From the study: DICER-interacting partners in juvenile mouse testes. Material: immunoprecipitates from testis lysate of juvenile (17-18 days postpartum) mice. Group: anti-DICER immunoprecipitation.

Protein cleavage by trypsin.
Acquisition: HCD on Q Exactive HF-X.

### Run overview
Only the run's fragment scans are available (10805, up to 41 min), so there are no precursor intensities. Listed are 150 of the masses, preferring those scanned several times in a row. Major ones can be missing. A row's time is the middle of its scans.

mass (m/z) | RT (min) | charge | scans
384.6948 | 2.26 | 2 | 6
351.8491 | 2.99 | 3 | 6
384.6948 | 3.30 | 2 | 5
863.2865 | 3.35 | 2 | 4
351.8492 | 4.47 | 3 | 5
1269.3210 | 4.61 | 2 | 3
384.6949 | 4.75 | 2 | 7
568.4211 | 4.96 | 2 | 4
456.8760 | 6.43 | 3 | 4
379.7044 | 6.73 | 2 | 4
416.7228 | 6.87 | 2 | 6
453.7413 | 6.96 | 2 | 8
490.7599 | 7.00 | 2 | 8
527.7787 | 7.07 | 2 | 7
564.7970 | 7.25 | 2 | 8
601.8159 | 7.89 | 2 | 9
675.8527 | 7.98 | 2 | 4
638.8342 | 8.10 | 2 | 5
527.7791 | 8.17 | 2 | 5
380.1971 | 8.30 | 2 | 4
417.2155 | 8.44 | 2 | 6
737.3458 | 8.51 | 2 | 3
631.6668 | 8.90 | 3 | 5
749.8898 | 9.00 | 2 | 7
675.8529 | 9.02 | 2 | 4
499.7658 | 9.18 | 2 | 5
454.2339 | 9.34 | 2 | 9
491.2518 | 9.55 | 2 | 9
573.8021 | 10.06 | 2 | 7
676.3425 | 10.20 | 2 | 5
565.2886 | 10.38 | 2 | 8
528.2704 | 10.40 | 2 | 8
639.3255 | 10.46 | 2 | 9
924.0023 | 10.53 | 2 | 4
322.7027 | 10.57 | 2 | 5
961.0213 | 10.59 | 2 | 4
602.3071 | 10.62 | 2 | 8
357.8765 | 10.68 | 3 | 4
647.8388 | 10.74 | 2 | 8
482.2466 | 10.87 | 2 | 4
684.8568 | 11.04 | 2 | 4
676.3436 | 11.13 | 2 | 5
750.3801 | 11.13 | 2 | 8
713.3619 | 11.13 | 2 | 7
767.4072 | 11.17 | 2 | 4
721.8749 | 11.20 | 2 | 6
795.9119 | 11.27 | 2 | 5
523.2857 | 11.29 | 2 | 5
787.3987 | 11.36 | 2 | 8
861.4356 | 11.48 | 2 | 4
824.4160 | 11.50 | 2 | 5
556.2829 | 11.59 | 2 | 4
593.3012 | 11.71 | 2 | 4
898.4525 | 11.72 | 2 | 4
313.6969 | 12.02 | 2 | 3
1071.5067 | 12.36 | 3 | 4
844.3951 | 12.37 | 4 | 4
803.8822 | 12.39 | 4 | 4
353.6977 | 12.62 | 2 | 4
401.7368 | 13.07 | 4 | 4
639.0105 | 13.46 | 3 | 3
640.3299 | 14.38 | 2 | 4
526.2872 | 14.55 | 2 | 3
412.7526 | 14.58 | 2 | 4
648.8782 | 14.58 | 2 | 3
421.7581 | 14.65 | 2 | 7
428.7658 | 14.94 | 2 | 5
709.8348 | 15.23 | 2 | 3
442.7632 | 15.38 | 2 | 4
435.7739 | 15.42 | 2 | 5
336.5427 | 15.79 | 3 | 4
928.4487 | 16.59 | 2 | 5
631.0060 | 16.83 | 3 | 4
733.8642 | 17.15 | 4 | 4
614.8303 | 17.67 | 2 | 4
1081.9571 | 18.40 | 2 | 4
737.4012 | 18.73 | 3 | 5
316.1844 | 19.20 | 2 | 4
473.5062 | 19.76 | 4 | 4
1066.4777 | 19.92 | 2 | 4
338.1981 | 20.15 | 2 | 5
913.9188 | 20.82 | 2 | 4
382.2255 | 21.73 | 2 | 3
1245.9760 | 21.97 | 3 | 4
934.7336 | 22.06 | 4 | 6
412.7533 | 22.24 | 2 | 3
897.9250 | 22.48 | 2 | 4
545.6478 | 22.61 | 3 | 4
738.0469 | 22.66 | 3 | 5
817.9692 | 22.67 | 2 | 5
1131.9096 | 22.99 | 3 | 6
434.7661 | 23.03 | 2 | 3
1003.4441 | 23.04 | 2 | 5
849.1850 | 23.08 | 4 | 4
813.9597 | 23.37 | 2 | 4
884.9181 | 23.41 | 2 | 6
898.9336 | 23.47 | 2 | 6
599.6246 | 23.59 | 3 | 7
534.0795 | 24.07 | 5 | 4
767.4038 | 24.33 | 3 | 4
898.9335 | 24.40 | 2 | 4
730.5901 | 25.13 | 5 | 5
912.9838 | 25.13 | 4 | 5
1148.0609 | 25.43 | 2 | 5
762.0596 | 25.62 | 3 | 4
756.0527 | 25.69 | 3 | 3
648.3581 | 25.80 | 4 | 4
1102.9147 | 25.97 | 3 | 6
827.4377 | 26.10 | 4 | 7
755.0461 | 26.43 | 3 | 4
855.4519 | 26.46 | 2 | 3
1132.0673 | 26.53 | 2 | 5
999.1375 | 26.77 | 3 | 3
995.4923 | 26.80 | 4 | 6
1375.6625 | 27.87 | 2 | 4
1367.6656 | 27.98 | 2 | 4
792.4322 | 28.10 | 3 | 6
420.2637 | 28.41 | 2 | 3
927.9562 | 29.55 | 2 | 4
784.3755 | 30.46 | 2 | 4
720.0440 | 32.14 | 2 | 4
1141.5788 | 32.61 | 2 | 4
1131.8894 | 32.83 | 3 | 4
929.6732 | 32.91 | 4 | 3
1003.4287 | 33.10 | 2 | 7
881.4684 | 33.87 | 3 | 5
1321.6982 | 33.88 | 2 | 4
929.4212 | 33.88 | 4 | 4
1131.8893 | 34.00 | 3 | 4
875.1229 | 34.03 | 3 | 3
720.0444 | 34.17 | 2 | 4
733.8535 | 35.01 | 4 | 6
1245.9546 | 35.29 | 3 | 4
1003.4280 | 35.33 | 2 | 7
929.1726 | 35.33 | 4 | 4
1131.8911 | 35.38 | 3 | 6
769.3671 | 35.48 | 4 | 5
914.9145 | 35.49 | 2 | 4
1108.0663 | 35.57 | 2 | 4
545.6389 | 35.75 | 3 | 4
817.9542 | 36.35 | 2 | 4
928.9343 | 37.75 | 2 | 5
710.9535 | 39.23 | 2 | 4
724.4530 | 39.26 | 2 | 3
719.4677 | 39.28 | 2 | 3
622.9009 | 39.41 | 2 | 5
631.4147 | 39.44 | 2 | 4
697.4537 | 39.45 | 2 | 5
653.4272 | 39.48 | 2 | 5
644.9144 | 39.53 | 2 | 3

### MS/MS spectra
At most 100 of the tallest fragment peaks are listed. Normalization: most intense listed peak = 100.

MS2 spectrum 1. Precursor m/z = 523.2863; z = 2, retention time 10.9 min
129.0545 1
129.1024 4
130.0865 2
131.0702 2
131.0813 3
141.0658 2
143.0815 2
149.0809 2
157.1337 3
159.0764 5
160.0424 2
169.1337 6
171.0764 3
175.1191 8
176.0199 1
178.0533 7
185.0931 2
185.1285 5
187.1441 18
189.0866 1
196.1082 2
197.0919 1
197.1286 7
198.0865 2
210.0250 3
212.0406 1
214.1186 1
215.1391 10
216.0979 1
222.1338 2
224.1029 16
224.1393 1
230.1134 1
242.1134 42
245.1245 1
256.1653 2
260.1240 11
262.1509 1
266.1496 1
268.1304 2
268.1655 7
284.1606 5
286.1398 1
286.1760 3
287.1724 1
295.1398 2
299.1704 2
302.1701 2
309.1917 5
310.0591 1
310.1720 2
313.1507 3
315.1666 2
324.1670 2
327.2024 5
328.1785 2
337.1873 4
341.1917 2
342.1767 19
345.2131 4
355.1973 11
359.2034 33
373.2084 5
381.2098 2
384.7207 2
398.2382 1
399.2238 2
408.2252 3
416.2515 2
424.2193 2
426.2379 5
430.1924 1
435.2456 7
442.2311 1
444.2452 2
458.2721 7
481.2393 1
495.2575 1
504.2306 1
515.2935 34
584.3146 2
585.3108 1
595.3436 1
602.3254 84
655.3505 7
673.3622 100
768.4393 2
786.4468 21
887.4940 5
Peptide: ASTLASGVPSR (confident, 99%)
Peak assignments:
131.0813 → a2
141.0658 → b2-H2O
157.1337 → internal LA-CO
159.0764 → b2
169.1337 → internal VP-CO
171.0764 → internal ST-H2O
175.1191 → y1
185.0931 → internal PS
185.1285 → internal LA
187.1441 → internal TL-CO
189.0866 → internal ST
197.1286 → internal VP
198.0865 → internal ASG-H2O
215.1391 → internal TL
216.0979 → internal ASG
242.1134 → b3-H2O
245.1245 → y2-NH3
260.1240 → b3
262.1509 → y2
266.1496 → internal VPS-H2O
268.1655 → internal TLA-H2O
284.1606 → internal VPS
286.1760 → internal TLA
302.1701 → internal STL
315.1666 → internal ASGV
328.1785 → y7-H2O(2+)
337.1873 → y7(2+)
341.1917 → y3-H2O
342.1767 → y3-NH3
345.2131 → a4
355.1973 → b4-H2O
359.2034 → y3
373.2084 → b4
384.7207 → y8-H2O(2+)
416.2515 → a5
426.2379 → b5-H2O
435.2456 → y9-H2O(2+)
444.2452 → b5
458.2721 → y4
515.2935 → y5
584.3146 → y6-H2O
602.3254 → y6
655.3505 → y7-H2O
673.3622 → y7
768.4393 → y8-H2O
786.4468 → y8
887.4940 → y9

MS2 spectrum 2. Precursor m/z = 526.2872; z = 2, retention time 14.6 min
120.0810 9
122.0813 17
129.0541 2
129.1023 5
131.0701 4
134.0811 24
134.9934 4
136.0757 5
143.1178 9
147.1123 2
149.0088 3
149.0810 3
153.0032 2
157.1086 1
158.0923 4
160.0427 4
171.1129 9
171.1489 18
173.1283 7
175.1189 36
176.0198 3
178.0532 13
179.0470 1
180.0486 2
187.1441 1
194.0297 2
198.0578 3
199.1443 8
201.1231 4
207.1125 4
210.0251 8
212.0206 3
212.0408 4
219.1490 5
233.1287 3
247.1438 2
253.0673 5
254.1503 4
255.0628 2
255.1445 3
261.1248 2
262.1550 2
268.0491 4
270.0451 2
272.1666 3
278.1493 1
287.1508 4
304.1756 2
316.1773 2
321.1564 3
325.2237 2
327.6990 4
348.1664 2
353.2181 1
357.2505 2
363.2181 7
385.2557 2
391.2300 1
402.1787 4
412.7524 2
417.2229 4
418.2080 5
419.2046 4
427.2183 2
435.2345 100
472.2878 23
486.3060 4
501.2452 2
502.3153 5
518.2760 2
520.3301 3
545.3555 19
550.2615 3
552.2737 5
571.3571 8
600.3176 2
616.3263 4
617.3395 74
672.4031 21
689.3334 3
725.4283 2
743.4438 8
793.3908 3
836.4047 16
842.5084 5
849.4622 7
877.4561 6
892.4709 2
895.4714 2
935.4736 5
Peptide: VVFRDPYR (fairly confident, 90%)
Peak assignments:
120.0810 → immonium F
136.0757 → immonium Y
157.1086 → y1-H2O
158.0923 → y1-NH3
171.1489 → a2
175.1189 → y1
199.1443 → b2
219.1490 → internal VF-CO
233.1287 → internal PY-CO
247.1438 → internal VF
261.1248 → internal PY
304.1756 → internal FR
321.1564 → y2-NH3
417.2229 → y3-H2O
418.2080 → y3-NH3
419.2046 → internal FRD
427.2183 → y6(2+)
435.2345 → y3
502.3153 → b4
550.2615 → y4
600.3176 → b5-NH3
617.3395 → b5
689.3334 → y5-NH3
836.4047 → y6-NH3
849.4622 → a7
877.4561 → b7
935.4736 → y7-NH3

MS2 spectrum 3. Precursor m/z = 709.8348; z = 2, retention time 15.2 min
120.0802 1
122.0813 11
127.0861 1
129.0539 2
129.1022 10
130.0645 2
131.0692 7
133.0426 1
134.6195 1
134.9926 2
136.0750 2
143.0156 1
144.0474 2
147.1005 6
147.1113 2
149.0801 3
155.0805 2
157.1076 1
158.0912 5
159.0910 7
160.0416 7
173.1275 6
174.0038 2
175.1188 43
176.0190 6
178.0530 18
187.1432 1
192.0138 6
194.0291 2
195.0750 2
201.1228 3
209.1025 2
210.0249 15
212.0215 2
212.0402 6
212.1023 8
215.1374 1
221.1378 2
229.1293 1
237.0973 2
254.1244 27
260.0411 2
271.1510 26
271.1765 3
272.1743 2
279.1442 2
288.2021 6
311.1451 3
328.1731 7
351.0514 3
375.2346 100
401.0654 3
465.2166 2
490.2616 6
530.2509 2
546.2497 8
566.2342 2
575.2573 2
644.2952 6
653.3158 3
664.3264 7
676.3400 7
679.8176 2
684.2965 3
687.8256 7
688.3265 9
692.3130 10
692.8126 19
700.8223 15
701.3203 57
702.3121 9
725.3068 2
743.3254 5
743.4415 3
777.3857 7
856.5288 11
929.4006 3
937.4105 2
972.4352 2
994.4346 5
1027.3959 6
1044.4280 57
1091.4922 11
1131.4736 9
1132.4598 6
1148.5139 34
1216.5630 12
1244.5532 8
Peptide: NRGPGC[+57.0215]TWDSLR (confident, 99%)
Peak assignments:
127.0861 → internal GP-CO
133.0426 → immonium C(cam)
155.0805 → internal GP
157.1076 → y1-H2O
158.0912 → y1-NH3
159.0910 → immonium W
173.1275 → internal SL-CO
175.1188 → y1
201.1228 → internal SL
212.1023 → internal GPG
254.1244 → b2-NH3
271.1510 → b2
271.1765 → y2-NH3
288.2021 → y2
311.1451 → b3-NH3
328.1731 → b3
375.2346 → y3
465.2166 → b5-NH3
490.2616 → y4
546.2497 → y9(2+)
566.2342 → b10(2+)
644.2952 → y11-NH3(2+)
676.3400 → y5
700.8223 → p-H2O(2+)
701.3203 → p-NH3(2+)
725.3068 → b7-H2O
743.3254 → b7
777.3857 → y6
929.4006 → b8
937.4105 → y7
994.4346 → y8
1027.3959 → b9-NH3
1044.4280 → b9
1091.4922 → y9
1131.4736 → b10
1148.5139 → y10
1244.5532 → b11

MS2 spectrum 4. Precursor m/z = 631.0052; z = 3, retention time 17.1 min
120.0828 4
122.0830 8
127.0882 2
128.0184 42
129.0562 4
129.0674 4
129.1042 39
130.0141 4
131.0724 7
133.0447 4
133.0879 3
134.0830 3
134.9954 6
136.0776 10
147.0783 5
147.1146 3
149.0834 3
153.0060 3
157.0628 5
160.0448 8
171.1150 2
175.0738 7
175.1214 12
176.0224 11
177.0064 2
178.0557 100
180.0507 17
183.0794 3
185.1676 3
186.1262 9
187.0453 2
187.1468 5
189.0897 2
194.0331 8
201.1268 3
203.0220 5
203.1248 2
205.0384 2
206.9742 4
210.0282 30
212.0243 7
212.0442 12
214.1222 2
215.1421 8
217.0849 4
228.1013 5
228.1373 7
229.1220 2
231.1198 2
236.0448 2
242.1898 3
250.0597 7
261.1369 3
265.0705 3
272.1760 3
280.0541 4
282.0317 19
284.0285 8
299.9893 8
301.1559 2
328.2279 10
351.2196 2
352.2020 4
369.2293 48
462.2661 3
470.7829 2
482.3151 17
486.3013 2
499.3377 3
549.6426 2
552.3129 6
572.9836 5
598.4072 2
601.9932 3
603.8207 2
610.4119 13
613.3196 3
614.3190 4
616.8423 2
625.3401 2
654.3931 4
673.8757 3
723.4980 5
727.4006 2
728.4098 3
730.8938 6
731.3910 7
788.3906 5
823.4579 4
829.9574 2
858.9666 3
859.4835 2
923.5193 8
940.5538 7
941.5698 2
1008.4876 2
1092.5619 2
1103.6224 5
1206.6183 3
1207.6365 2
Peptide: SSAGKDLEYGC[+57.0215]LKIPPR (fairly confident, 90%)
Peak assignments:
133.0447 → immonium C(cam)
136.0776 → immonium Y
147.0783 → a2
157.0628 → b2-H2O
175.0738 → b2
175.1214 → y1
228.1013 → b3-H2O
272.1760 → y2
301.1559 → internal GKD
351.2196 → y3-H2O
352.2020 → y3-NH3
369.2293 → y3
462.2661 → y8-NH3(2+)
470.7829 → y8(2+)
482.3151 → y4
552.3129 → y9(2+)
572.9836 → y15(3+)
601.9932 → y16(3+)
610.4119 → y5
723.4980 → y6
730.8938 → y12(2+)
731.3910 → y12(2+) M+1
788.3906 → b8
823.4579 → y14(2+)
858.9666 → y15(2+)
923.5193 → y8-NH3
940.5538 → y8
1103.6224 → y9

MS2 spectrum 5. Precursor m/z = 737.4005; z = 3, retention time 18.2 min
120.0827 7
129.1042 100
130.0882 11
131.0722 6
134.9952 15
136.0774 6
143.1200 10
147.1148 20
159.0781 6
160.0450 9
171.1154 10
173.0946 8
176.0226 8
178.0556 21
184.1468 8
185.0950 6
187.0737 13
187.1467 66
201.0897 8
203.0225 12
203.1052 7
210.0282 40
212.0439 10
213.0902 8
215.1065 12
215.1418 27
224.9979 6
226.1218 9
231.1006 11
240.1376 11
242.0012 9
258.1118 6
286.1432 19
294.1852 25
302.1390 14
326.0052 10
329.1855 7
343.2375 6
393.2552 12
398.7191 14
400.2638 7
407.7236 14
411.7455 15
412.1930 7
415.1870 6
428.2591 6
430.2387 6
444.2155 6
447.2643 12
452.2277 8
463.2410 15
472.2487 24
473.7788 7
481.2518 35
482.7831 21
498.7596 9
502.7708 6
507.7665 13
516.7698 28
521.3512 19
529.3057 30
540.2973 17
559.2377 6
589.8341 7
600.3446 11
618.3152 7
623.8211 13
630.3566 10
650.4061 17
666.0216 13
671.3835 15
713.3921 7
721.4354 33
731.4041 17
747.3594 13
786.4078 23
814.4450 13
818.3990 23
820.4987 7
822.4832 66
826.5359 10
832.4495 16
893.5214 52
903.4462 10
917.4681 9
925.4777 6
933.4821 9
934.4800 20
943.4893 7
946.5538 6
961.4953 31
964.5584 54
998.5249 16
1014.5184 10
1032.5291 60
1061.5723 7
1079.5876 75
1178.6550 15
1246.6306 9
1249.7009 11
Peptide: TLKGETTTEAVDAATAEKVFK (fairly confident, 90%)
Peak assignments:
120.0827 → immonium F
129.1042 → y1-H2O
130.0882 → y1-NH3
143.1200 → internal AV-CO
147.1148 → y1
159.0781 → internal GE-CO
171.1154 → internal AV
173.0946 → internal AT
185.0950 → internal TT-H2O
187.0737 → internal GE
187.1467 → a2
201.0897 → internal EA
203.1052 → internal TT
213.0902 → internal ET-H2O
215.1065 → internal VD
215.1418 → b2
231.1006 → internal ET
258.1118 → internal DAA
286.1432 → internal AVD
294.1852 → y2
302.1390 → internal TEA
329.1855 → internal AEK
343.2375 → b3
393.2552 → y3
400.2638 → b4
407.7236 → b8-H2O(2+)
411.7455 → y7(2+)
415.1870 → internal EAVD
428.2591 → internal LKGE
430.2387 → internal TAEK
447.2643 → y8(2+)
472.2487 → b9-H2O(2+)
473.7788 → y9-H2O(2+)
481.2518 → b9(2+)
482.7831 → y9(2+)
507.7665 → b10-H2O(2+)
516.7698 → b10(2+)
521.3512 → y4
529.3057 → b5
540.2973 → y10(2+)
589.8341 → y11(2+)
623.8211 → b12(2+)
630.3566 → b6
666.0216 → y19(3+)
713.3921 → b7-H2O
721.4354 → y6
731.4041 → b7
814.4450 → b8-H2O
822.4832 → y7
832.4495 → b8
893.5214 → y8
925.4777 → y18-H2O(2+)
934.4800 → y18(2+)
943.4893 → b9-H2O
946.5538 → y9-H2O
961.4953 → b9
964.5584 → y9
998.5249 → y19(2+)
1014.5184 → b10-H2O
1032.5291 → b10
1061.5723 → y10-H2O
1079.5876 → y10
1178.6550 → y11
1246.6306 → b12
1249.7009 → y12

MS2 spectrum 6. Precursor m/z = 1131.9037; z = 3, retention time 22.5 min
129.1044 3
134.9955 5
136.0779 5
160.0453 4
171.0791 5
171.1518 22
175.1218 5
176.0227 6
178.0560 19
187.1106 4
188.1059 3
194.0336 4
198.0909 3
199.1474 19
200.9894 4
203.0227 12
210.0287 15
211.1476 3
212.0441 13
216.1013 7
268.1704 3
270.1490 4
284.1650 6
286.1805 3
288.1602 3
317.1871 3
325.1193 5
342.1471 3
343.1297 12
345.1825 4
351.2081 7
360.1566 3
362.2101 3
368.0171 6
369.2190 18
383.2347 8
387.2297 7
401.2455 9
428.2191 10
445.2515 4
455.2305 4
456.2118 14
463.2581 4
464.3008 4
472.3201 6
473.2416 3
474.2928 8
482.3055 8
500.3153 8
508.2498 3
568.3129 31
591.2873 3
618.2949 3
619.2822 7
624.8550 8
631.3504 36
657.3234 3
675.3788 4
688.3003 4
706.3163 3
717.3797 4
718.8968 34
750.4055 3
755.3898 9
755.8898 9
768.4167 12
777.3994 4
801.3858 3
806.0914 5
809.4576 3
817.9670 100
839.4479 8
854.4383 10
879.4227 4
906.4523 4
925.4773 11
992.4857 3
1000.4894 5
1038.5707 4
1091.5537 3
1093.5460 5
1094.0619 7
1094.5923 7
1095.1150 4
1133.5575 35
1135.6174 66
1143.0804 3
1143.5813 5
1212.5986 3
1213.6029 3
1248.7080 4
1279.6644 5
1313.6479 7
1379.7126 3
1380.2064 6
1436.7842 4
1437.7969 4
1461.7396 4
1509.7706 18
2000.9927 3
Peptide: QSSGLYSLSSVVSVTSSSQPVTC[+57.0215]NVAHPATNTK (fairly confident, 90%)
Peak assignments:
129.1044 → y1-H2O
136.0779 → immonium Y
188.1059 → a2
198.0909 → b2-H2O
216.1013 → b2
268.1704 → internal SVV-H2O
270.1490 → internal PAT
286.1805 → internal SVV
288.1602 → internal SLS
342.1471 → b4-H2O
343.1297 → b4-NH3
345.1825 → y3-NH3
360.1566 → b4
362.2101 → y3
387.2297 → internal LSSV
445.2515 → y4-H2O
455.2305 → b5-H2O
456.2118 → b5-NH3
463.2581 → y4
473.2416 → b5
618.2949 → b6-H2O
619.2822 → b6-NH3
631.3504 → y6
657.3234 → y12(2+)
706.3163 → b7-NH3
750.4055 → y7-H2O
755.3898 → y14(2+)
755.8898 → y14(2+) M+1
768.4167 → y7
839.4479 → y8
906.4523 → y17(2+)
992.4857 → b10-H2O
1000.4894 → y19(2+)
1091.5537 → b11-H2O
1093.5460 → y21(2+)
1143.0804 → y22(2+)
1143.5813 → y22(2+) M+1
1212.5986 → y11
1213.6029 → y11 M+1
1313.6479 → y12
1379.7126 → y27(2+)
1380.2064 → y27(2+) M+1
1509.7706 → y14

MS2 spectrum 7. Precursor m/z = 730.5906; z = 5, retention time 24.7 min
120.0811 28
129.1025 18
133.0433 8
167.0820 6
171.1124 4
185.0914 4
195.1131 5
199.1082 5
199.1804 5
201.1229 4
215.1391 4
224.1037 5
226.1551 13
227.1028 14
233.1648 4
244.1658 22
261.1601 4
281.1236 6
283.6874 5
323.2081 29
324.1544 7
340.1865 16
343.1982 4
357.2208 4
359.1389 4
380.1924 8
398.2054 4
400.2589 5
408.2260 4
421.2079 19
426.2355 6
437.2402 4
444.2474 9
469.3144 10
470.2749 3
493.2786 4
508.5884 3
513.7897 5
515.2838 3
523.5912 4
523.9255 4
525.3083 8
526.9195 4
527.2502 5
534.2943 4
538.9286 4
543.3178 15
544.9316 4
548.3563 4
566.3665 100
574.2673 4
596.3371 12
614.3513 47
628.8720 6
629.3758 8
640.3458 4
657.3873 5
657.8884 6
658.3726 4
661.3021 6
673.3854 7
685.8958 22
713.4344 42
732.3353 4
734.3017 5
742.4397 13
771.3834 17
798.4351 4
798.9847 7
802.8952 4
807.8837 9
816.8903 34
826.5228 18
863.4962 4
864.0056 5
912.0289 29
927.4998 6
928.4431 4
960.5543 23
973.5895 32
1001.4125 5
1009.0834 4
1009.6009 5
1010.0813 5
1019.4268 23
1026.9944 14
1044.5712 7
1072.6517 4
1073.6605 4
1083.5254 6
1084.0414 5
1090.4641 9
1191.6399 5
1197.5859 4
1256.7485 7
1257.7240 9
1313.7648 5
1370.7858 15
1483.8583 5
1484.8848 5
Peptide: VDKTVAPSTC[+57.0215]SKPTC[+57.0215]PPPELLGGPSVFIFPPKPK (confident, 99%)
Peak assignments:
120.0811 → immonium F
129.1025 → y1-H2O
133.0433 → immonium C(cam)
167.0820 → internal PS-H2O
171.1124 → internal VA
185.0914 → internal PS
195.1131 → internal PP
199.1082 → internal PT
201.1229 → internal TV
226.1551 → y2-H2O
227.1028 → internal PE
233.1648 → internal FI-CO
244.1658 → y2
261.1601 → internal FI
283.6874 → y5(2+)
323.2081 → internal PPK
324.1544 → internal PPE
340.1865 → internal PEL
343.1982 → b3
357.2208 → y6(2+)
359.1389 → internal PTC[+57.0215]
400.2589 → internal KTVA
408.2260 → internal FIF
421.2079 → internal PPPE
426.2355 → b4-H2O
437.2402 → internal PPEL
444.2474 → b4
469.3144 → y4
470.2749 → internal FPPK
525.3083 → b5-H2O
534.2943 → internal PPPEL
543.3178 → b5
544.9316 → b15(3+)
566.3665 → y5
596.3371 → b6-H2O
614.3513 → b6
628.8720 → y11(2+)
629.3758 → y11(2+) M+1
657.3873 → y12(2+)
657.8884 → y12(2+) M+1
661.3021 → internal PSTC[+57.0215]SK
685.8958 → y13(2+)
713.4344 → y6
742.4397 → y14(2+)
798.4351 → b8
798.9847 → y15(2+)
807.8837 → b15-H2O(2+)
816.8903 → b15(2+)
826.5228 → y7
863.4962 → y16(2+)
864.0056 → y16(2+) M+1
912.0289 → y17(2+)
960.5543 → y18(2+)
973.5895 → y8
1009.0834 → y19(2+)
1026.9944 → b19(2+)
1072.6517 → y9
1073.6605 → y9 M+1
1083.5254 → b20(2+)
1256.7485 → y11
1313.7648 → y12
1370.7858 → y13
1483.8583 → y14

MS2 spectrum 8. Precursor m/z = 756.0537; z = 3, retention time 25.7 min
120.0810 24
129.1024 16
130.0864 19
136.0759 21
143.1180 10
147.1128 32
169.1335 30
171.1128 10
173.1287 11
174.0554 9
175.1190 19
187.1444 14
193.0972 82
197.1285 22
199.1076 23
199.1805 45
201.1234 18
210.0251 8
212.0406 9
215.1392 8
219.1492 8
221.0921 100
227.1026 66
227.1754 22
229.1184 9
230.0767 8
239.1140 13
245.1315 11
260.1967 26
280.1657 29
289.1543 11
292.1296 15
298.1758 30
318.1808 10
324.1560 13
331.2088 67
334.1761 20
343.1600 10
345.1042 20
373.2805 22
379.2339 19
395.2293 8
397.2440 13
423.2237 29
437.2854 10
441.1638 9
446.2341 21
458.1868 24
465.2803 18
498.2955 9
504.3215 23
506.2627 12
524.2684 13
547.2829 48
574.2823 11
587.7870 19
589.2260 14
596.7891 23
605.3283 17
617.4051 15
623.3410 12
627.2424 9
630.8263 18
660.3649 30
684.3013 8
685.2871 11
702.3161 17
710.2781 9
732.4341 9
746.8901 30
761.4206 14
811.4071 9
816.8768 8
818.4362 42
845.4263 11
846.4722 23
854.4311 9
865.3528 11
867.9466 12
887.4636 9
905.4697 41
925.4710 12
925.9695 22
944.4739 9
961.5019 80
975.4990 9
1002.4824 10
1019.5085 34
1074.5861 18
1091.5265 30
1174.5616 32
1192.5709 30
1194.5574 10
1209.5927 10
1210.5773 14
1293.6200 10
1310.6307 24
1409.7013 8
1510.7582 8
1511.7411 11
Peptide: AVFVDLEPTVVDEVRTGTYR (fairly confident, 90%)
Peak assignments:
120.0810 → immonium F
136.0759 → immonium Y
143.1180 → a2
171.1128 → b2
175.1190 → y1
318.1808 → b3
746.8901 → y13(2+)
811.4071 → y14(2+)
867.9466 → y15(2+)
905.4697 → b17-H2O(2+)
925.4710 → y16(2+)
925.9695 → y16(2+) M+1

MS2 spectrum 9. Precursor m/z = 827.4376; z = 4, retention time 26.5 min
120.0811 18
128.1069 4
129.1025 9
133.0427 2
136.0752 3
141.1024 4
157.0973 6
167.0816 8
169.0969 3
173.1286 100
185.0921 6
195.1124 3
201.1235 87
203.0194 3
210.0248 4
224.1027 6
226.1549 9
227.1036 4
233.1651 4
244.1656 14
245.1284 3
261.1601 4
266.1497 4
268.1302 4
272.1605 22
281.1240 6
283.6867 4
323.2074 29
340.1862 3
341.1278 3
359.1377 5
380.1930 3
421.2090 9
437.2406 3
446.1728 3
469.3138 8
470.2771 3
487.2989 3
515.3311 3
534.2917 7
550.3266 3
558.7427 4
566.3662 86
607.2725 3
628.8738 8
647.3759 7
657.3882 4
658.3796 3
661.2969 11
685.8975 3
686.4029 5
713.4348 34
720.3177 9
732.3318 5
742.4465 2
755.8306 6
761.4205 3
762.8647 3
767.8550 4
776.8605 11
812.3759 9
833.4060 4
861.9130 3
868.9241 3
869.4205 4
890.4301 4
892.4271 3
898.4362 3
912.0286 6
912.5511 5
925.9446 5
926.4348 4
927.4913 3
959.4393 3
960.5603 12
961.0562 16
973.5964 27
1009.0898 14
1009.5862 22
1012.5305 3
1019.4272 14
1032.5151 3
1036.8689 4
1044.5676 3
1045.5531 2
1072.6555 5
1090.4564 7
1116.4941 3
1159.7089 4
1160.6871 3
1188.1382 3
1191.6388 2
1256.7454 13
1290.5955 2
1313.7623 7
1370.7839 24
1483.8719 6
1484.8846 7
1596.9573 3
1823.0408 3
Against scan 7, this peptide measures about 342.20 Da lighter. Recurring here: scan 7's y12(2+), y13, y13(2+), y14, y14(2+), y17(2+), y18(2+) and y19(2+). Shifted by that mass: that scan's b5 to 201.1235 (b2 here), b6 to 272.1605 (b3 here).
Peptide: TVAPSTC[+57.0215]SKPTC[+57.0215]PPPELLGGPSVFIFPPKPK (confident, 99%)
Peak assignments:
120.0811 → immonium F
129.1025 → y1-H2O
133.0427 → immonium C(cam)
141.1024 → internal AP-CO
157.0973 → internal PS-CO
167.0816 → internal PS-H2O
169.0969 → internal AP
173.1286 → a2
185.0921 → internal PS
195.1124 → internal PP
201.1235 → b2
226.1549 → y2-H2O
227.1036 → internal PE
233.1651 → internal FI-CO
244.1656 → y2
245.1284 → internal FP
261.1601 → internal FI
272.1605 → b3
283.6867 → y5(2+)
323.2074 → internal PPK
340.1862 → internal PEL
341.1278 → internal PTC[+57.0215]-H2O
359.1377 → internal PTC[+57.0215]
421.2090 → internal PPPE
437.2406 → internal PPEL
446.1728 → internal PSTC[+57.0215]
469.3138 → y4
470.2771 → internal FPPK
487.2989 → y8(2+)
534.2917 → internal PPPEL
550.3266 → internal PPELL
566.3662 → y5
628.8738 → y11(2+)
647.3759 → internal PPPELL
657.3882 → y12(2+)
661.2969 → internal PSTC[+57.0215]SK
685.8975 → y13(2+)
713.4348 → y6
742.4465 → y14(2+)
912.0286 → y17(2+)
960.5603 → y18(2+)
961.0562 → y18(2+) M+1
973.5964 → y8
1009.0898 → y19(2+)
1009.5862 → y19(2+) M+1
1012.5305 → y28(3+)
1072.6555 → y9
1188.1382 → y22(2+)
1256.7454 → y11
1290.5955 → b12
1313.7623 → y12
1370.7839 → y13
1483.8719 → y14
1484.8846 → y14 M+1
1596.9573 → y15
1823.0408 → y17

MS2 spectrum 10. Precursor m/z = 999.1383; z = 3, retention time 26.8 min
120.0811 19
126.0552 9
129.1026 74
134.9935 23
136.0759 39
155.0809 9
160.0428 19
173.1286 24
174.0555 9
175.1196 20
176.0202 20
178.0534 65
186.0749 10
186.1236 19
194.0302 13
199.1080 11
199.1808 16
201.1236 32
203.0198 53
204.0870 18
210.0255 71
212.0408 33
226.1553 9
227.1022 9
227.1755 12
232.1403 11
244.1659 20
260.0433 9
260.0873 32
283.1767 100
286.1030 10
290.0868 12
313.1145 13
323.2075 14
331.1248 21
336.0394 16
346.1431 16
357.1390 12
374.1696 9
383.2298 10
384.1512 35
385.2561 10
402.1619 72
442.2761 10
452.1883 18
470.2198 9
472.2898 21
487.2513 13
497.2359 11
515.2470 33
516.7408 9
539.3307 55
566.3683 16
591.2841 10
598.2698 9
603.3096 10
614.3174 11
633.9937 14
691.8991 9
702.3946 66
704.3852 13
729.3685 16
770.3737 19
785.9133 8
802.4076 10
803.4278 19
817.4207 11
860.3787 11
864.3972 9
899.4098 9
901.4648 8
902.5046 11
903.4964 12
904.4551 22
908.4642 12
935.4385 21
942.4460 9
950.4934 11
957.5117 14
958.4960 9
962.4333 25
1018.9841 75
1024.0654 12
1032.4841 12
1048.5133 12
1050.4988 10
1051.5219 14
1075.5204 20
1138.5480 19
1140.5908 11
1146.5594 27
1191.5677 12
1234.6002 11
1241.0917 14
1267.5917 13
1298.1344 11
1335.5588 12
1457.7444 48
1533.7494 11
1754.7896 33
Peptide: SGDAAIVDMVPGKPMC[+57.0215]VESFSDYPPLGR (confident, 99%)
Peak assignments:
120.0811 → immonium F
136.0759 → immonium Y
175.1196 → y1
232.1403 → y2
260.0873 → b3
283.1767 → internal PGK
313.1145 → b4-H2O
331.1248 → b4
346.1431 → internal VDM
374.1696 → a5
384.1512 → b5-H2O
402.1619 → b5
442.2761 → y4
487.2513 → a6
497.2359 → b6-H2O
515.2470 → b6
539.3307 → y5
614.3174 → b7
702.3946 → y6
817.4207 → y7
860.3787 → b9
904.4551 → y8
1018.9841 → y18(2+)
1051.5219 → y9
1138.5480 → y10
1241.0917 → y22(2+)
1267.5917 → y11
1754.7896 → y15

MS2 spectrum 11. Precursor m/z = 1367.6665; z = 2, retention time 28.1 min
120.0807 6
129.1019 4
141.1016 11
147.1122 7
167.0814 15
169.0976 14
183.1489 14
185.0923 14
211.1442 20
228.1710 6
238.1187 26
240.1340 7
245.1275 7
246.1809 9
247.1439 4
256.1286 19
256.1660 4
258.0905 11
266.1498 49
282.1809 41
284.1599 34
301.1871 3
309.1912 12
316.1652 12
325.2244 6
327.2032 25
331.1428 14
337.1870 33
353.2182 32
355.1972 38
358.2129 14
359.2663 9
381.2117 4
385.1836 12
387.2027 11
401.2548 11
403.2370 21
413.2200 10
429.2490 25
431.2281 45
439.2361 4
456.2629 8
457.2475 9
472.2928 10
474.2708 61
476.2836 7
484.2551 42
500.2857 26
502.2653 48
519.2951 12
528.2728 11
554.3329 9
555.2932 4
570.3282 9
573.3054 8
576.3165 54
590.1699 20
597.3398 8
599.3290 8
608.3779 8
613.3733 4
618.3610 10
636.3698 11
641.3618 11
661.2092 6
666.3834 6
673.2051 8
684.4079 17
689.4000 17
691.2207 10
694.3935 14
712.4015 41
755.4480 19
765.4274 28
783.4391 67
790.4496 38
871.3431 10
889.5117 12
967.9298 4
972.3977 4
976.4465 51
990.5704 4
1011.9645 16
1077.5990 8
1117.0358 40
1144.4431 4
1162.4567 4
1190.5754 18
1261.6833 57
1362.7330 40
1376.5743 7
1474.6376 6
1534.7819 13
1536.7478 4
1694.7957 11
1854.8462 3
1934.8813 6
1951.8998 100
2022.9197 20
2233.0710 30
Peptide: APSVFPLAPC[+57.0215]C[+57.0215]GDTPSSTVTLGC[+57.0215]LVK (confident, 99%)
Peak assignments:
120.0807 → immonium F
129.1019 → y1-H2O
141.1016 → a2
147.1122 → y1
167.0814 → internal PS-H2O
169.0976 → b2
183.1489 → internal PL-CO
185.0923 → internal PS
211.1442 → internal PL
228.1710 → y2-H2O
238.1187 → b3-H2O
245.1275 → internal FP
246.1809 → y2
247.1439 → internal VF
256.1286 → b3
258.0905 → internal PC[+57.0215]
266.1498 → internal PSV-H2O
282.1809 → internal PLA
284.1599 → internal PSV
327.2032 → a4
331.1428 → internal LGC[+57.0215]
337.1870 → b4-H2O
355.1972 → b4
358.2129 → internal FPL
359.2663 → y3
429.2490 → internal FPLA
431.2281 → internal PSVF
474.2708 → a5
484.2551 → b5-H2O
502.2653 → b5
519.2951 → y4
576.3165 → y5
590.1699 → internal PC[+57.0215]C[+57.0215]GD
599.3290 → b6
641.3618 → internal PSVFPL
684.4079 → a7
689.4000 → y6
691.2207 → internal PC[+57.0215]C[+57.0215]GDT
694.3935 → b7-H2O
712.4015 → b7
755.4480 → a8
765.4274 → b8-H2O
783.4391 → b8
790.4496 → y7
889.5117 → y8
967.9298 → y18-NH3(2+)
976.4465 → y18(2+)
990.5704 → y9
1011.9645 → y19(2+)
1077.5990 → y10
1117.0358 → y21(2+)
1190.5754 → y22(2+)
1261.6833 → y12
1362.7330 → y13
1534.7819 → y15
1694.7957 → y16
1854.8462 → y17
1934.8813 → y18-NH3
1951.8998 → y18
2022.9197 → y19
2233.0710 → y21

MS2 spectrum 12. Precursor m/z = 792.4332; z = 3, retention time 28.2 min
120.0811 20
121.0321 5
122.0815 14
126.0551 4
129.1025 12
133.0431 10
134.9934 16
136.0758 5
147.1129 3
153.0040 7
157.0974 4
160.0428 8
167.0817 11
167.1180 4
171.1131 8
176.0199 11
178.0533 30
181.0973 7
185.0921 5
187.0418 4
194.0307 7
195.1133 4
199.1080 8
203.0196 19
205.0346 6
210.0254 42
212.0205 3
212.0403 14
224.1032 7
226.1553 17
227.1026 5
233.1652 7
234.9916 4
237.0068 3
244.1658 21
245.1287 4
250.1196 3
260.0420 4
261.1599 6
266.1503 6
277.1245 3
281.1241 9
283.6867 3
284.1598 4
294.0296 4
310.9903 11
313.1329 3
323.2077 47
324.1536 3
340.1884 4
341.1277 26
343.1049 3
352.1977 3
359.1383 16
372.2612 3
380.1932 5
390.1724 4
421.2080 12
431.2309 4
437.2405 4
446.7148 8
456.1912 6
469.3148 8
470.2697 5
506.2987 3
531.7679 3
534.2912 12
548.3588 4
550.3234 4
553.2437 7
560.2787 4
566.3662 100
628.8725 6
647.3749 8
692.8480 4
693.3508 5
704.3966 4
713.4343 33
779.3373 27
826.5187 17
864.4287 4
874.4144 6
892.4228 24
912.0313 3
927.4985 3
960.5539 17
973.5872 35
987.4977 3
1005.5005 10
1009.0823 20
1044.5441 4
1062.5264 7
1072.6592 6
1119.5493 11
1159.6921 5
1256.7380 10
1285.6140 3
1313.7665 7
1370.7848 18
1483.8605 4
Against scan 9, this peptide measures about 931.44 Da lighter. Shared peaks include that scan's y11, y11(2+), y12, y13, y14, y17(2+), y18(2+) and y19(2+).
Peptide: PTC[+57.0215]PPPELLGGPSVFIFPPKPK (confident, 99%)
Peak assignments:
120.0811 → immonium F
129.1025 → y1-H2O
133.0431 → immonium C(cam)
147.1129 → y1
157.0974 → internal PS-CO
167.0817 → internal PS-H2O
167.1180 → internal PP-CO
171.1131 → a2
181.0973 → b2-H2O
185.0921 → internal PS
195.1133 → internal PP
199.1080 → b2
226.1553 → y2-H2O
227.1026 → internal PE
233.1652 → internal FI-CO
244.1658 → y2
245.1287 → internal FP
261.1599 → internal FI
266.1503 → internal PSV-H2O
283.6867 → y5(2+)
284.1598 → internal PSV
323.2077 → internal PPK
324.1536 → internal PPE
340.1884 → internal PEL
341.1277 → b3-H2O
359.1383 → b3
372.2612 → y3
421.2080 → internal PPPE
431.2309 → internal PSVF
437.2405 → internal PPEL
456.1912 → b4
469.3148 → y4
534.2912 → internal PPPEL
550.3234 → internal PPELL
553.2437 → b5
566.3662 → y5
628.8725 → y11(2+)
647.3749 → internal PPPELL
713.4343 → y6
779.3373 → b7
826.5187 → y7
864.4287 → a8
874.4144 → b8-H2O
892.4228 → b8
912.0313 → y17(2+)
960.5539 → y18(2+)
973.5872 → y8
987.4977 → b9-H2O
1005.5005 → b9
1009.0823 → y19(2+)
1062.5264 → b10
1072.6592 → y9
1119.5493 → b11
1159.6921 → y10
1256.7380 → y11
1285.6140 → b13-H2O
1313.7665 → y12
1370.7848 → y13
1483.8605 → y14

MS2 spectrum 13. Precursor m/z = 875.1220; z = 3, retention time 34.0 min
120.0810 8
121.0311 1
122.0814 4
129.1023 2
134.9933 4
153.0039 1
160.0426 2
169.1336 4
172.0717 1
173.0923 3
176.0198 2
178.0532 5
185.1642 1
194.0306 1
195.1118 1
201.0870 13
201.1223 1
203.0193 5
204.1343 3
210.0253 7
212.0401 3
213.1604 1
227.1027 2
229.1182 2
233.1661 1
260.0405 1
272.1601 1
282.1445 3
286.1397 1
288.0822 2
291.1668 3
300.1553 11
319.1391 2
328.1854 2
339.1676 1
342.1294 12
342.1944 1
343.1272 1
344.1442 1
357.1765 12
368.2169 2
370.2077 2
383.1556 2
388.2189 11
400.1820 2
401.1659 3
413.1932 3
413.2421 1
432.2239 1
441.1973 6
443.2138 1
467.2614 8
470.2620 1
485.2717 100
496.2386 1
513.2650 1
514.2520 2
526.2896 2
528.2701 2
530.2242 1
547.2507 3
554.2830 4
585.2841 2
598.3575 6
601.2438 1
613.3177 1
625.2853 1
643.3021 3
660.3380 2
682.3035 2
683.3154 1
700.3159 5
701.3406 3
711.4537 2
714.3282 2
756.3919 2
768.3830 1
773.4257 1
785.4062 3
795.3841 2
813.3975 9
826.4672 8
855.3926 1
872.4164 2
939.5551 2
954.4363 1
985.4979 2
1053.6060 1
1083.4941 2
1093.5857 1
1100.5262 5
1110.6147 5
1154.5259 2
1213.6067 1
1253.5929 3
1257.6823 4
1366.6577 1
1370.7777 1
Peptide: AEVLDDGLPEDVLFGNLDLLPPSGK (confident, 99%)
Peak assignments:
120.0810 → immonium F
129.1023 → y1-H2O
172.0717 → internal GN
173.0923 → a2
185.1642 → internal VL-CO
195.1118 → internal PP
201.0870 → b2
201.1223 → internal EV-CO
204.1343 → y2
213.1604 → internal VL
227.1027 → internal PE
229.1182 → internal EV
272.1601 → a3
282.1445 → b3-H2O
286.1397 → internal DGL
288.0822 → internal DDG
291.1668 → y3
300.1553 → b3
319.1391 → internal FGN
328.1854 → internal VLD
339.1676 → internal PPSG
342.1294 → internal PED
344.1442 → internal LDD
370.2077 → y4-H2O
388.2189 → y4
400.1820 → internal GNLD
401.1659 → internal LDDG
413.2421 → b4
432.2239 → internal LFGN
441.1973 → internal PEDV
443.2138 → internal VLDD
467.2614 → y5-H2O
485.2717 → y5
528.2701 → b5
554.2830 → internal PEDVL
598.3575 → y6
625.2853 → b6-H2O
643.3021 → b6
682.3035 → b7-H2O
700.3159 → b7
785.4062 → a8
795.3841 → b8-H2O
813.3975 → b8
826.4672 → y8
939.5551 → y9
1053.6060 → y10
1093.5857 → y11-NH3
1110.6147 → y11
1154.5259 → b11
1253.5929 → b12
1257.6823 → y12
1366.6577 → b13
1370.7777 → y13

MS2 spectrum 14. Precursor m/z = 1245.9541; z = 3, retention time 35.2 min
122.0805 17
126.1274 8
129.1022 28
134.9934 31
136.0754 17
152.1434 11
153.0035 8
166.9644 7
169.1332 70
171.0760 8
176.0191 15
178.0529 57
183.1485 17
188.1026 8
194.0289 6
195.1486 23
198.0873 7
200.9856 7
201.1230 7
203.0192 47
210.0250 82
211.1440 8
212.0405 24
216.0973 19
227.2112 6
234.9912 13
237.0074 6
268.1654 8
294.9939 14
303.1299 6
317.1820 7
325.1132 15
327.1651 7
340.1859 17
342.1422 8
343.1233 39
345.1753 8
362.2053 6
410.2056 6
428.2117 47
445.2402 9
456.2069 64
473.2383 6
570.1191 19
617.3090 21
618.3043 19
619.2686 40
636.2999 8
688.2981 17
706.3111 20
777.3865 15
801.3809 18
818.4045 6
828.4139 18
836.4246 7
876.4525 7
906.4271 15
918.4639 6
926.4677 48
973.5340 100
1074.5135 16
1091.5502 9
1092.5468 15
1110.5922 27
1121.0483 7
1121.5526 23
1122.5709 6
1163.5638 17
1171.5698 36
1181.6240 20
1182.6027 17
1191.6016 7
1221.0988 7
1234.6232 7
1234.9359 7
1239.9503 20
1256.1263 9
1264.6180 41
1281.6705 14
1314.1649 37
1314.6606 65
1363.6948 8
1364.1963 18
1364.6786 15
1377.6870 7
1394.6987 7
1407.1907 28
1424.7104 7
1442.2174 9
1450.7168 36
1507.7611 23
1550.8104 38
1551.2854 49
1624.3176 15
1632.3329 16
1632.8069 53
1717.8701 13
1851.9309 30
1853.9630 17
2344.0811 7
Against scan 6, this peptide measures about 342.15 Da heavier. Shared peaks include scan 6's b2 and b5. Shifted by that mass, divided by the ion's charge: that scan's y7 to 1110.5922 (y10 here), y8 to 1181.6240 (y11 here), y12(2+) to 828.4139 (y15(2+) here), y14 to 1851.9309 (y17 here), y14(2+) to 926.4677 (y17(2+) here).
Peptide: QSSGLYSLSSVVSVTSSSQPVTC[+57.0215]NVAHPATNTKVDK (fairly confident, 90%)
Peak assignments:
129.1022 → y1-H2O
136.0754 → immonium Y
188.1026 → a2
198.0873 → b2-H2O
201.1230 → internal SL
216.0973 → b2
303.1299 → b3
342.1422 → b4-H2O
343.1233 → b4-NH3
345.1753 → internal SSGL
445.2402 → a5
456.2069 → b5-NH3
473.2383 → b5
619.2686 → b6-NH3
636.2999 → b6
706.3111 → b7-NH3
818.4045 → b8-H2O
828.4139 → y15(2+)
836.4246 → b8
906.4271 → b9-NH3
926.4677 → y17(2+)
973.5340 → y9
1091.5502 → b11-H2O
1110.5922 → y10
1121.0483 → y21(2+)
1171.5698 → y22(2+)
1181.6240 → y11
1191.6016 → b12-NH3
1221.0988 → y23(2+)
1239.9503 → p-H2O(3+)
1256.1263 → y24-NH3(2+)
1264.6180 → y24(2+)
1314.1649 → y25(2+)
1314.6606 → y25(2+) M+1
1363.6948 → y26(2+)
1364.1963 → y26(2+) M+1
1377.6870 → b14-NH3
1394.6987 → b14
1407.1907 → y27(2+)
1442.2174 → y28-NH3(2+)
1450.7168 → y28(2+)
1550.8104 → y30(2+)
1632.3329 → y31(2+)
1851.9309 → y17

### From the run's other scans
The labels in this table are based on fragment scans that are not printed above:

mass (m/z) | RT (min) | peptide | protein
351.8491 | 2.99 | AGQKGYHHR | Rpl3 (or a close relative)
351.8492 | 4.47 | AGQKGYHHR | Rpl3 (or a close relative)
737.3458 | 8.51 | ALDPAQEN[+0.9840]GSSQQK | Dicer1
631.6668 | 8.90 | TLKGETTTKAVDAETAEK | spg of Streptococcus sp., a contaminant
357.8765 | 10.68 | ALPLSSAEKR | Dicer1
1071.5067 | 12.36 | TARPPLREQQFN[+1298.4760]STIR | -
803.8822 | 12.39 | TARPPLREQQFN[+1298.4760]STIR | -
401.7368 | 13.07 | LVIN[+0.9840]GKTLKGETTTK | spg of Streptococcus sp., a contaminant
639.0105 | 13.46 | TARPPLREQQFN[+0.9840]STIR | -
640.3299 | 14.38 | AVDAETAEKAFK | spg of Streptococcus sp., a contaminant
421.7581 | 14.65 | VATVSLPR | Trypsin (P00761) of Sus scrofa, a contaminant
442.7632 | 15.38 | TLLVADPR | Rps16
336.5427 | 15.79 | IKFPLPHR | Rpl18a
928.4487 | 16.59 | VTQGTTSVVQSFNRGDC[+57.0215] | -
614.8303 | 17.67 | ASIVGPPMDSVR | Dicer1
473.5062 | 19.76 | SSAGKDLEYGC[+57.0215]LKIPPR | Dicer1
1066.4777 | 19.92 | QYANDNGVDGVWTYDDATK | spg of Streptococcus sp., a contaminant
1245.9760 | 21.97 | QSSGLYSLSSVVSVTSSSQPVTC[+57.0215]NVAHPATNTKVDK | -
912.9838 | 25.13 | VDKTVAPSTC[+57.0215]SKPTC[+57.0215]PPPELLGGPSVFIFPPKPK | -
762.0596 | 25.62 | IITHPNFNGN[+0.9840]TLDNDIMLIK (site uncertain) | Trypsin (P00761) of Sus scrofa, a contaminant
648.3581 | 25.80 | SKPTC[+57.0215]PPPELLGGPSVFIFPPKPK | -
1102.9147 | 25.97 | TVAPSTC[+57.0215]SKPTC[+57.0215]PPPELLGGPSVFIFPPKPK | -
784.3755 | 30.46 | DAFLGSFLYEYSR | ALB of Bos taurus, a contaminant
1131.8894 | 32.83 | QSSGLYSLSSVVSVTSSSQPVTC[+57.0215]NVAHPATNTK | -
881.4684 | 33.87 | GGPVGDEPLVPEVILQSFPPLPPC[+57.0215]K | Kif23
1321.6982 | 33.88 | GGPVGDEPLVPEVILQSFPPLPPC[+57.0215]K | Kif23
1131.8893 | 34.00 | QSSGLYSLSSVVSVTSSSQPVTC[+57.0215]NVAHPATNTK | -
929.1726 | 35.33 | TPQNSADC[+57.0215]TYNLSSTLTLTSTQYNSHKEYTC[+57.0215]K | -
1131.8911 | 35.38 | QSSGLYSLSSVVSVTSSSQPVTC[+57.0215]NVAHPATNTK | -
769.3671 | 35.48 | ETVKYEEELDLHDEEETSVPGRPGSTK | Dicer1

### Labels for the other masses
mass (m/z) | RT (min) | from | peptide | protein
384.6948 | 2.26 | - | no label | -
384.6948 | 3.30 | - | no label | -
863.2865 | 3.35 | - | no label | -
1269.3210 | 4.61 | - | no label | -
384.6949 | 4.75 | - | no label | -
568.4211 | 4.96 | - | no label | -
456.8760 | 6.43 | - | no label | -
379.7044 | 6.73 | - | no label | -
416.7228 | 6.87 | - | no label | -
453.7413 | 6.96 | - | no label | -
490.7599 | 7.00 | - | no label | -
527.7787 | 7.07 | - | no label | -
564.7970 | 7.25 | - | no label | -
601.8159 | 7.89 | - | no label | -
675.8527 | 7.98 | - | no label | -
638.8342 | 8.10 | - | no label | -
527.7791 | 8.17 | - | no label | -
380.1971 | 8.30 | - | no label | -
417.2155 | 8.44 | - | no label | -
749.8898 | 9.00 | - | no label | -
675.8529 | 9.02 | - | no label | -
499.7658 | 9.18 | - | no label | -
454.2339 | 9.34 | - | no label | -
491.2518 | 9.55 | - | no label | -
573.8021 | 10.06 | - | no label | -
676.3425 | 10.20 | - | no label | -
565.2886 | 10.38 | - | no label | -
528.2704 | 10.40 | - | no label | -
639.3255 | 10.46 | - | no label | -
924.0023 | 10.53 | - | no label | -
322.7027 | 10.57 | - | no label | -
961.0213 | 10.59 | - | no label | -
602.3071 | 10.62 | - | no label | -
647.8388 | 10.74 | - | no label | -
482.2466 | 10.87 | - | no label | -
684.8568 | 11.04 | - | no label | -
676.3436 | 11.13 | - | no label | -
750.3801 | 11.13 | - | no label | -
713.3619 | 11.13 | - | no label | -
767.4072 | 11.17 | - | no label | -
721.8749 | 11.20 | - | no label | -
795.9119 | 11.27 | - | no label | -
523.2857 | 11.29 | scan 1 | ASTLASGVPSR | -
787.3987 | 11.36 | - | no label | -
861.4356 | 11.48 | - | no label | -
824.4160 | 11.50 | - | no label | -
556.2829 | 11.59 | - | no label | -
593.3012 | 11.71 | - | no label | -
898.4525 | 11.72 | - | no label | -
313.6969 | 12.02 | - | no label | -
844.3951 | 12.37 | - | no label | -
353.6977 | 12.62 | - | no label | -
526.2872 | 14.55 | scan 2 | VVFRDPYR | Rpl8
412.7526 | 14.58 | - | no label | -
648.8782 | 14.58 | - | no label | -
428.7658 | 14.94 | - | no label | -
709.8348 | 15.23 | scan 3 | NRGPGC[+57.0215]TWDSLR | Tarbp2
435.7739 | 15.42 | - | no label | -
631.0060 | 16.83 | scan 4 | SSAGKDLEYGC[+57.0215]LKIPPR | Dicer1
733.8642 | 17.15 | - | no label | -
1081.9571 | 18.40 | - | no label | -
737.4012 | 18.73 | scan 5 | TLKGETTTEAVDAATAEKVFK | spg of Streptococcus sp., a contaminant
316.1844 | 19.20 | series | likely an ethoxylated polymer, one of a series with steps of C2H4O | -
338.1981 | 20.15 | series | likely an ethoxylated polymer, one of a series with steps of C2H4O | -
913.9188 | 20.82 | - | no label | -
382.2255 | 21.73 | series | likely an ethoxylated polymer, one of a series with steps of C2H4O | -
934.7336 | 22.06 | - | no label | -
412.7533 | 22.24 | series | likely an ethoxylated polymer, one of a series with steps of C2H4O | -
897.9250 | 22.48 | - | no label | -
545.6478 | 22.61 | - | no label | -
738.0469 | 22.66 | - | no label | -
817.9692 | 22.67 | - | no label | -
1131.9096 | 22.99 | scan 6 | QSSGLYSLSSVVSVTSSSQPVTC[+57.0215]NVAHPATNTK | -
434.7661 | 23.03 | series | likely an ethoxylated polymer, one of a series with steps of C2H4O | -
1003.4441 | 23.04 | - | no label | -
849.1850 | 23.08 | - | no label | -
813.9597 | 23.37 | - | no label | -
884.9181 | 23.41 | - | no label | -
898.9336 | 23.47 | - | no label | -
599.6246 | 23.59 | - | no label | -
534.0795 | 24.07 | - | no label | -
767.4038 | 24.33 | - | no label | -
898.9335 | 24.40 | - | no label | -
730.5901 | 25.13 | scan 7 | VDKTVAPSTC[+57.0215]SKPTC[+57.0215]PPPELLGGPSVFIFPPKPK | -
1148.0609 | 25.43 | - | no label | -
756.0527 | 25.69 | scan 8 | AVFVDLEPTVVDEVRTGTYR | Tuba3a
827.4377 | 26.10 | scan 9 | TVAPSTC[+57.0215]SKPTC[+57.0215]PPPELLGGPSVFIFPPKPK | -
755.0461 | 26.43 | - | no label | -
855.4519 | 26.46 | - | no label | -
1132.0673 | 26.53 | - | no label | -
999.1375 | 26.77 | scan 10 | SGDAAIVDMVPGKPMC[+57.0215]VESFSDYPPLGR | Eef1a1
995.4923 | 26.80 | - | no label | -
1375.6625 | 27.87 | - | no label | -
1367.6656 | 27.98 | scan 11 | APSVFPLAPC[+57.0215]C[+57.0215]GDTPSSTVTLGC[+57.0215]LVK | -
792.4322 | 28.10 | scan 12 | PTC[+57.0215]PPPELLGGPSVFIFPPKPK | -
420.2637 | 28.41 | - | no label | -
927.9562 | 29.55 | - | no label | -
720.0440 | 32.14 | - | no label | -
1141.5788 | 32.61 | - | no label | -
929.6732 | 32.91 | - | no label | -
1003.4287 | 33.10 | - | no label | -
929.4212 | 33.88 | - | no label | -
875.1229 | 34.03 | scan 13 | AEVLDDGLPEDVLFGNLDLLPPSGK | Ccar2
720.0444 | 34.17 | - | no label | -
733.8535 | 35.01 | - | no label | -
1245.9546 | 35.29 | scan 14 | QSSGLYSLSSVVSVTSSSQPVTC[+57.0215]NVAHPATNTKVDK | -
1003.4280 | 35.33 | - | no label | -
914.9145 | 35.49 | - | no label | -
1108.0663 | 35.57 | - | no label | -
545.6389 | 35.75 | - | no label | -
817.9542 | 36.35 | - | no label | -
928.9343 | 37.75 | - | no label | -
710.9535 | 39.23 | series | likely an ethoxylated polymer, one of a series with steps of C2H4O | -
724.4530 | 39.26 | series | likely an ethoxylated polymer, one of a series with steps of C2H4O | -
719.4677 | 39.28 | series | likely an ethoxylated polymer, one of a series with steps of C2H4O | -
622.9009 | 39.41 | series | likely an ethoxylated polymer, one of a series with steps of C2H4O | -
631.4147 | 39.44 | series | likely an ethoxylated polymer, one of a series with steps of C2H4O | -
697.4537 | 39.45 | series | likely an ethoxylated polymer, one of a series with steps of C2H4O | -
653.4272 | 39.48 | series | likely an ethoxylated polymer, one of a series with steps of C2H4O | -
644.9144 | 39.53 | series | likely an ethoxylated polymer, one of a series with steps of C2H4O | -

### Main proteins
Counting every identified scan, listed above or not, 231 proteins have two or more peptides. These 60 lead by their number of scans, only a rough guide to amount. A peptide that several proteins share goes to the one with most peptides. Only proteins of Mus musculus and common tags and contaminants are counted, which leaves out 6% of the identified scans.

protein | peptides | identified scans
Endoribonuclease Dicer (Dicer1, Q8R418) | 123 | 270
Albumin (ALB, P02769, Bos taurus), a common contaminant | 68 | 145
Immunoglobulin G-binding protein G (spg, P06654, Streptococcus sp.), a common contaminant | 28 | 86
Trypsin (P00761, Sus scrofa), a common contaminant | 10 | 81
Tripeptidyl-peptidase 2 (Tpp2, Q64514) | 35 | 58
Dihydropyrimidinase-related protein 2 (Dpysl2, O08553) | 31 | 54
Large ribosomal subunit protein uL4 (Rpl4, Q9D8E6) | 30 | 51
Large ribosomal subunit protein uL3 (Rpl3, P27659) | 31 | 49
RISC-loading complex subunit TARBP2 (Tarbp2, P97473) | 23 | 46
Nephrocystin-3 (Nphp3, Q7TNH6) | 31 | 41
Large ribosomal subunit protein eL8 (Rpl7a, P12970) | 27 | 41
Small ribosomal subunit protein eS4 (Rps4x, P62702) | 25 | 39
Large ribosomal subunit protein uL30 (Rpl7, P14148) | 24 | 39
5-azacytidine-induced protein 2 (Azi2, Q9QYP6) | 22 | 34
Large ribosomal subunit protein eL6 (Rpl6, P47911) | 20 | 34
Ig gamma-1 chain C region, membrane-bound form (Ighg1, P01869) | 12 | 34
Large ribosomal subunit protein eL20 (Rpl18a, P62717) | 19 | 32
60 kDa heat shock protein, mitochondrial (Hspd1, P63038) | 18 | 30
Small ribosomal subunit protein eS1 (Rps3a, P97351) | 20 | 29
Large ribosomal subunit protein eL29 (Rpl29, P47915) | 17 | 29
Progranulin (Grn, P28798) | 15 | 29
Large ribosomal subunit protein eL21 (Rpl21, O09167) | 14 | 29
Kinesin-like protein KIF23 (Kif23, E9Q5G3) | 18 | 28
Large ribosomal subunit protein uL2 (Rpl8, P62918) | 16 | 28
Serine/threonine-protein kinase TBK1 (Tbk1, Q9WUN2) | 24 | 27
Polyadenylate-binding protein 1 (Pabpc1, P29341) | 18 | 27
Tubulin beta-4B chain (Tubb4b, P68372) | 16 | 27
Rac GTPase-activating protein 1 (Racgap1, Q9WVM1) | 16 | 26
Myosin-11 (Myh11, O08638) | 22 | 25
Large ribosomal subunit protein uL24 (Rpl26, P61255) | 17 | 25
Small ribosomal subunit protein eS6 (Rps6, P62754) | 16 | 25
Myotubularin-related protein 5 (Sbf1, Q6ZPE2) | 18 | 24
Small ribosomal subunit protein eS7 (Rps7, P62082) | 17 | 24
Large ribosomal subunit protein eL14 (Rpl14, Q9CR57) | 12 | 24
Small ribosomal subunit protein uS7 (Rps5, P97461) | 12 | 24
Large ribosomal subunit protein uL18 (Rpl5, P47962) | 17 | 23
Large ribosomal subunit protein uL16 (Rpl10, Q6ZWV3) | 17 | 23
Large ribosomal subunit protein eL13 (Rpl13, P47963) | 16 | 23
Small ribosomal subunit protein uS13 (Rps18, P62270) | 15 | 23
Large ribosomal subunit protein eL19 (Rpl19, P84099) | 14 | 23
Homocysteine-responsive endoplasmic reticulum-resident ubiquitin-like domain member 1 protein (Herpud1, Q9JJK5) | 13 | 23
Actin, cytoplasmic 2 (Actg1, P63260) | 12 | 23
Large ribosomal subunit protein eL15 (Rpl15, Q9CZM2) | 14 | 22
Cell cycle and apoptosis regulator protein 2 (Ccar2, Q8VDP4) | 13 | 21
Heat shock cognate 71 kDa protein (Hspa8, P63017) | 15 | 20
Small ribosomal subunit protein eS17 (Rps17, P63276) | 11 | 20
Myosin-9 (Myh9, Q8VDD5) | 17 | 19
Large ribosomal subunit protein uL13 (Rpl13a, P19253) | 13 | 19
Large ribosomal subunit protein eL28 (Rpl28, P41105) | 13 | 19
Small ribosomal subunit protein eS8 (Rps8, P62242) | 12 | 18
Large ribosomal subunit protein uL5 (Rpl11, Q9CXW4) | 11 | 18
Small ribosomal subunit protein uS9 (Rps16, P14131) | 10 | 18
Small ribosomal subunit protein eS19 (Rps19, Q9CZX8) | 10 | 17
Large ribosomal subunit protein uL29 (Rpl35, Q6ZWV7) | 10 | 17
Histone H1.1 (H1-1, P43275) | 10 | 17
Heterogeneous nuclear ribonucleoprotein M (Hnrnpm, Q9D0E1) | 14 | 16
Small ribosomal subunit protein uS5 (Rps2, P25444) | 13 | 16
Large ribosomal subunit protein uL22 (Rpl17, Q9CPR4) | 12 | 16
Brefeldin A-inhibited guanine nucleotide-exchange protein 2 (Arfgef2, A2A5R2) | 12 | 16
Small ribosomal subunit protein uS15 (Rps13, P62301) | 11 | 16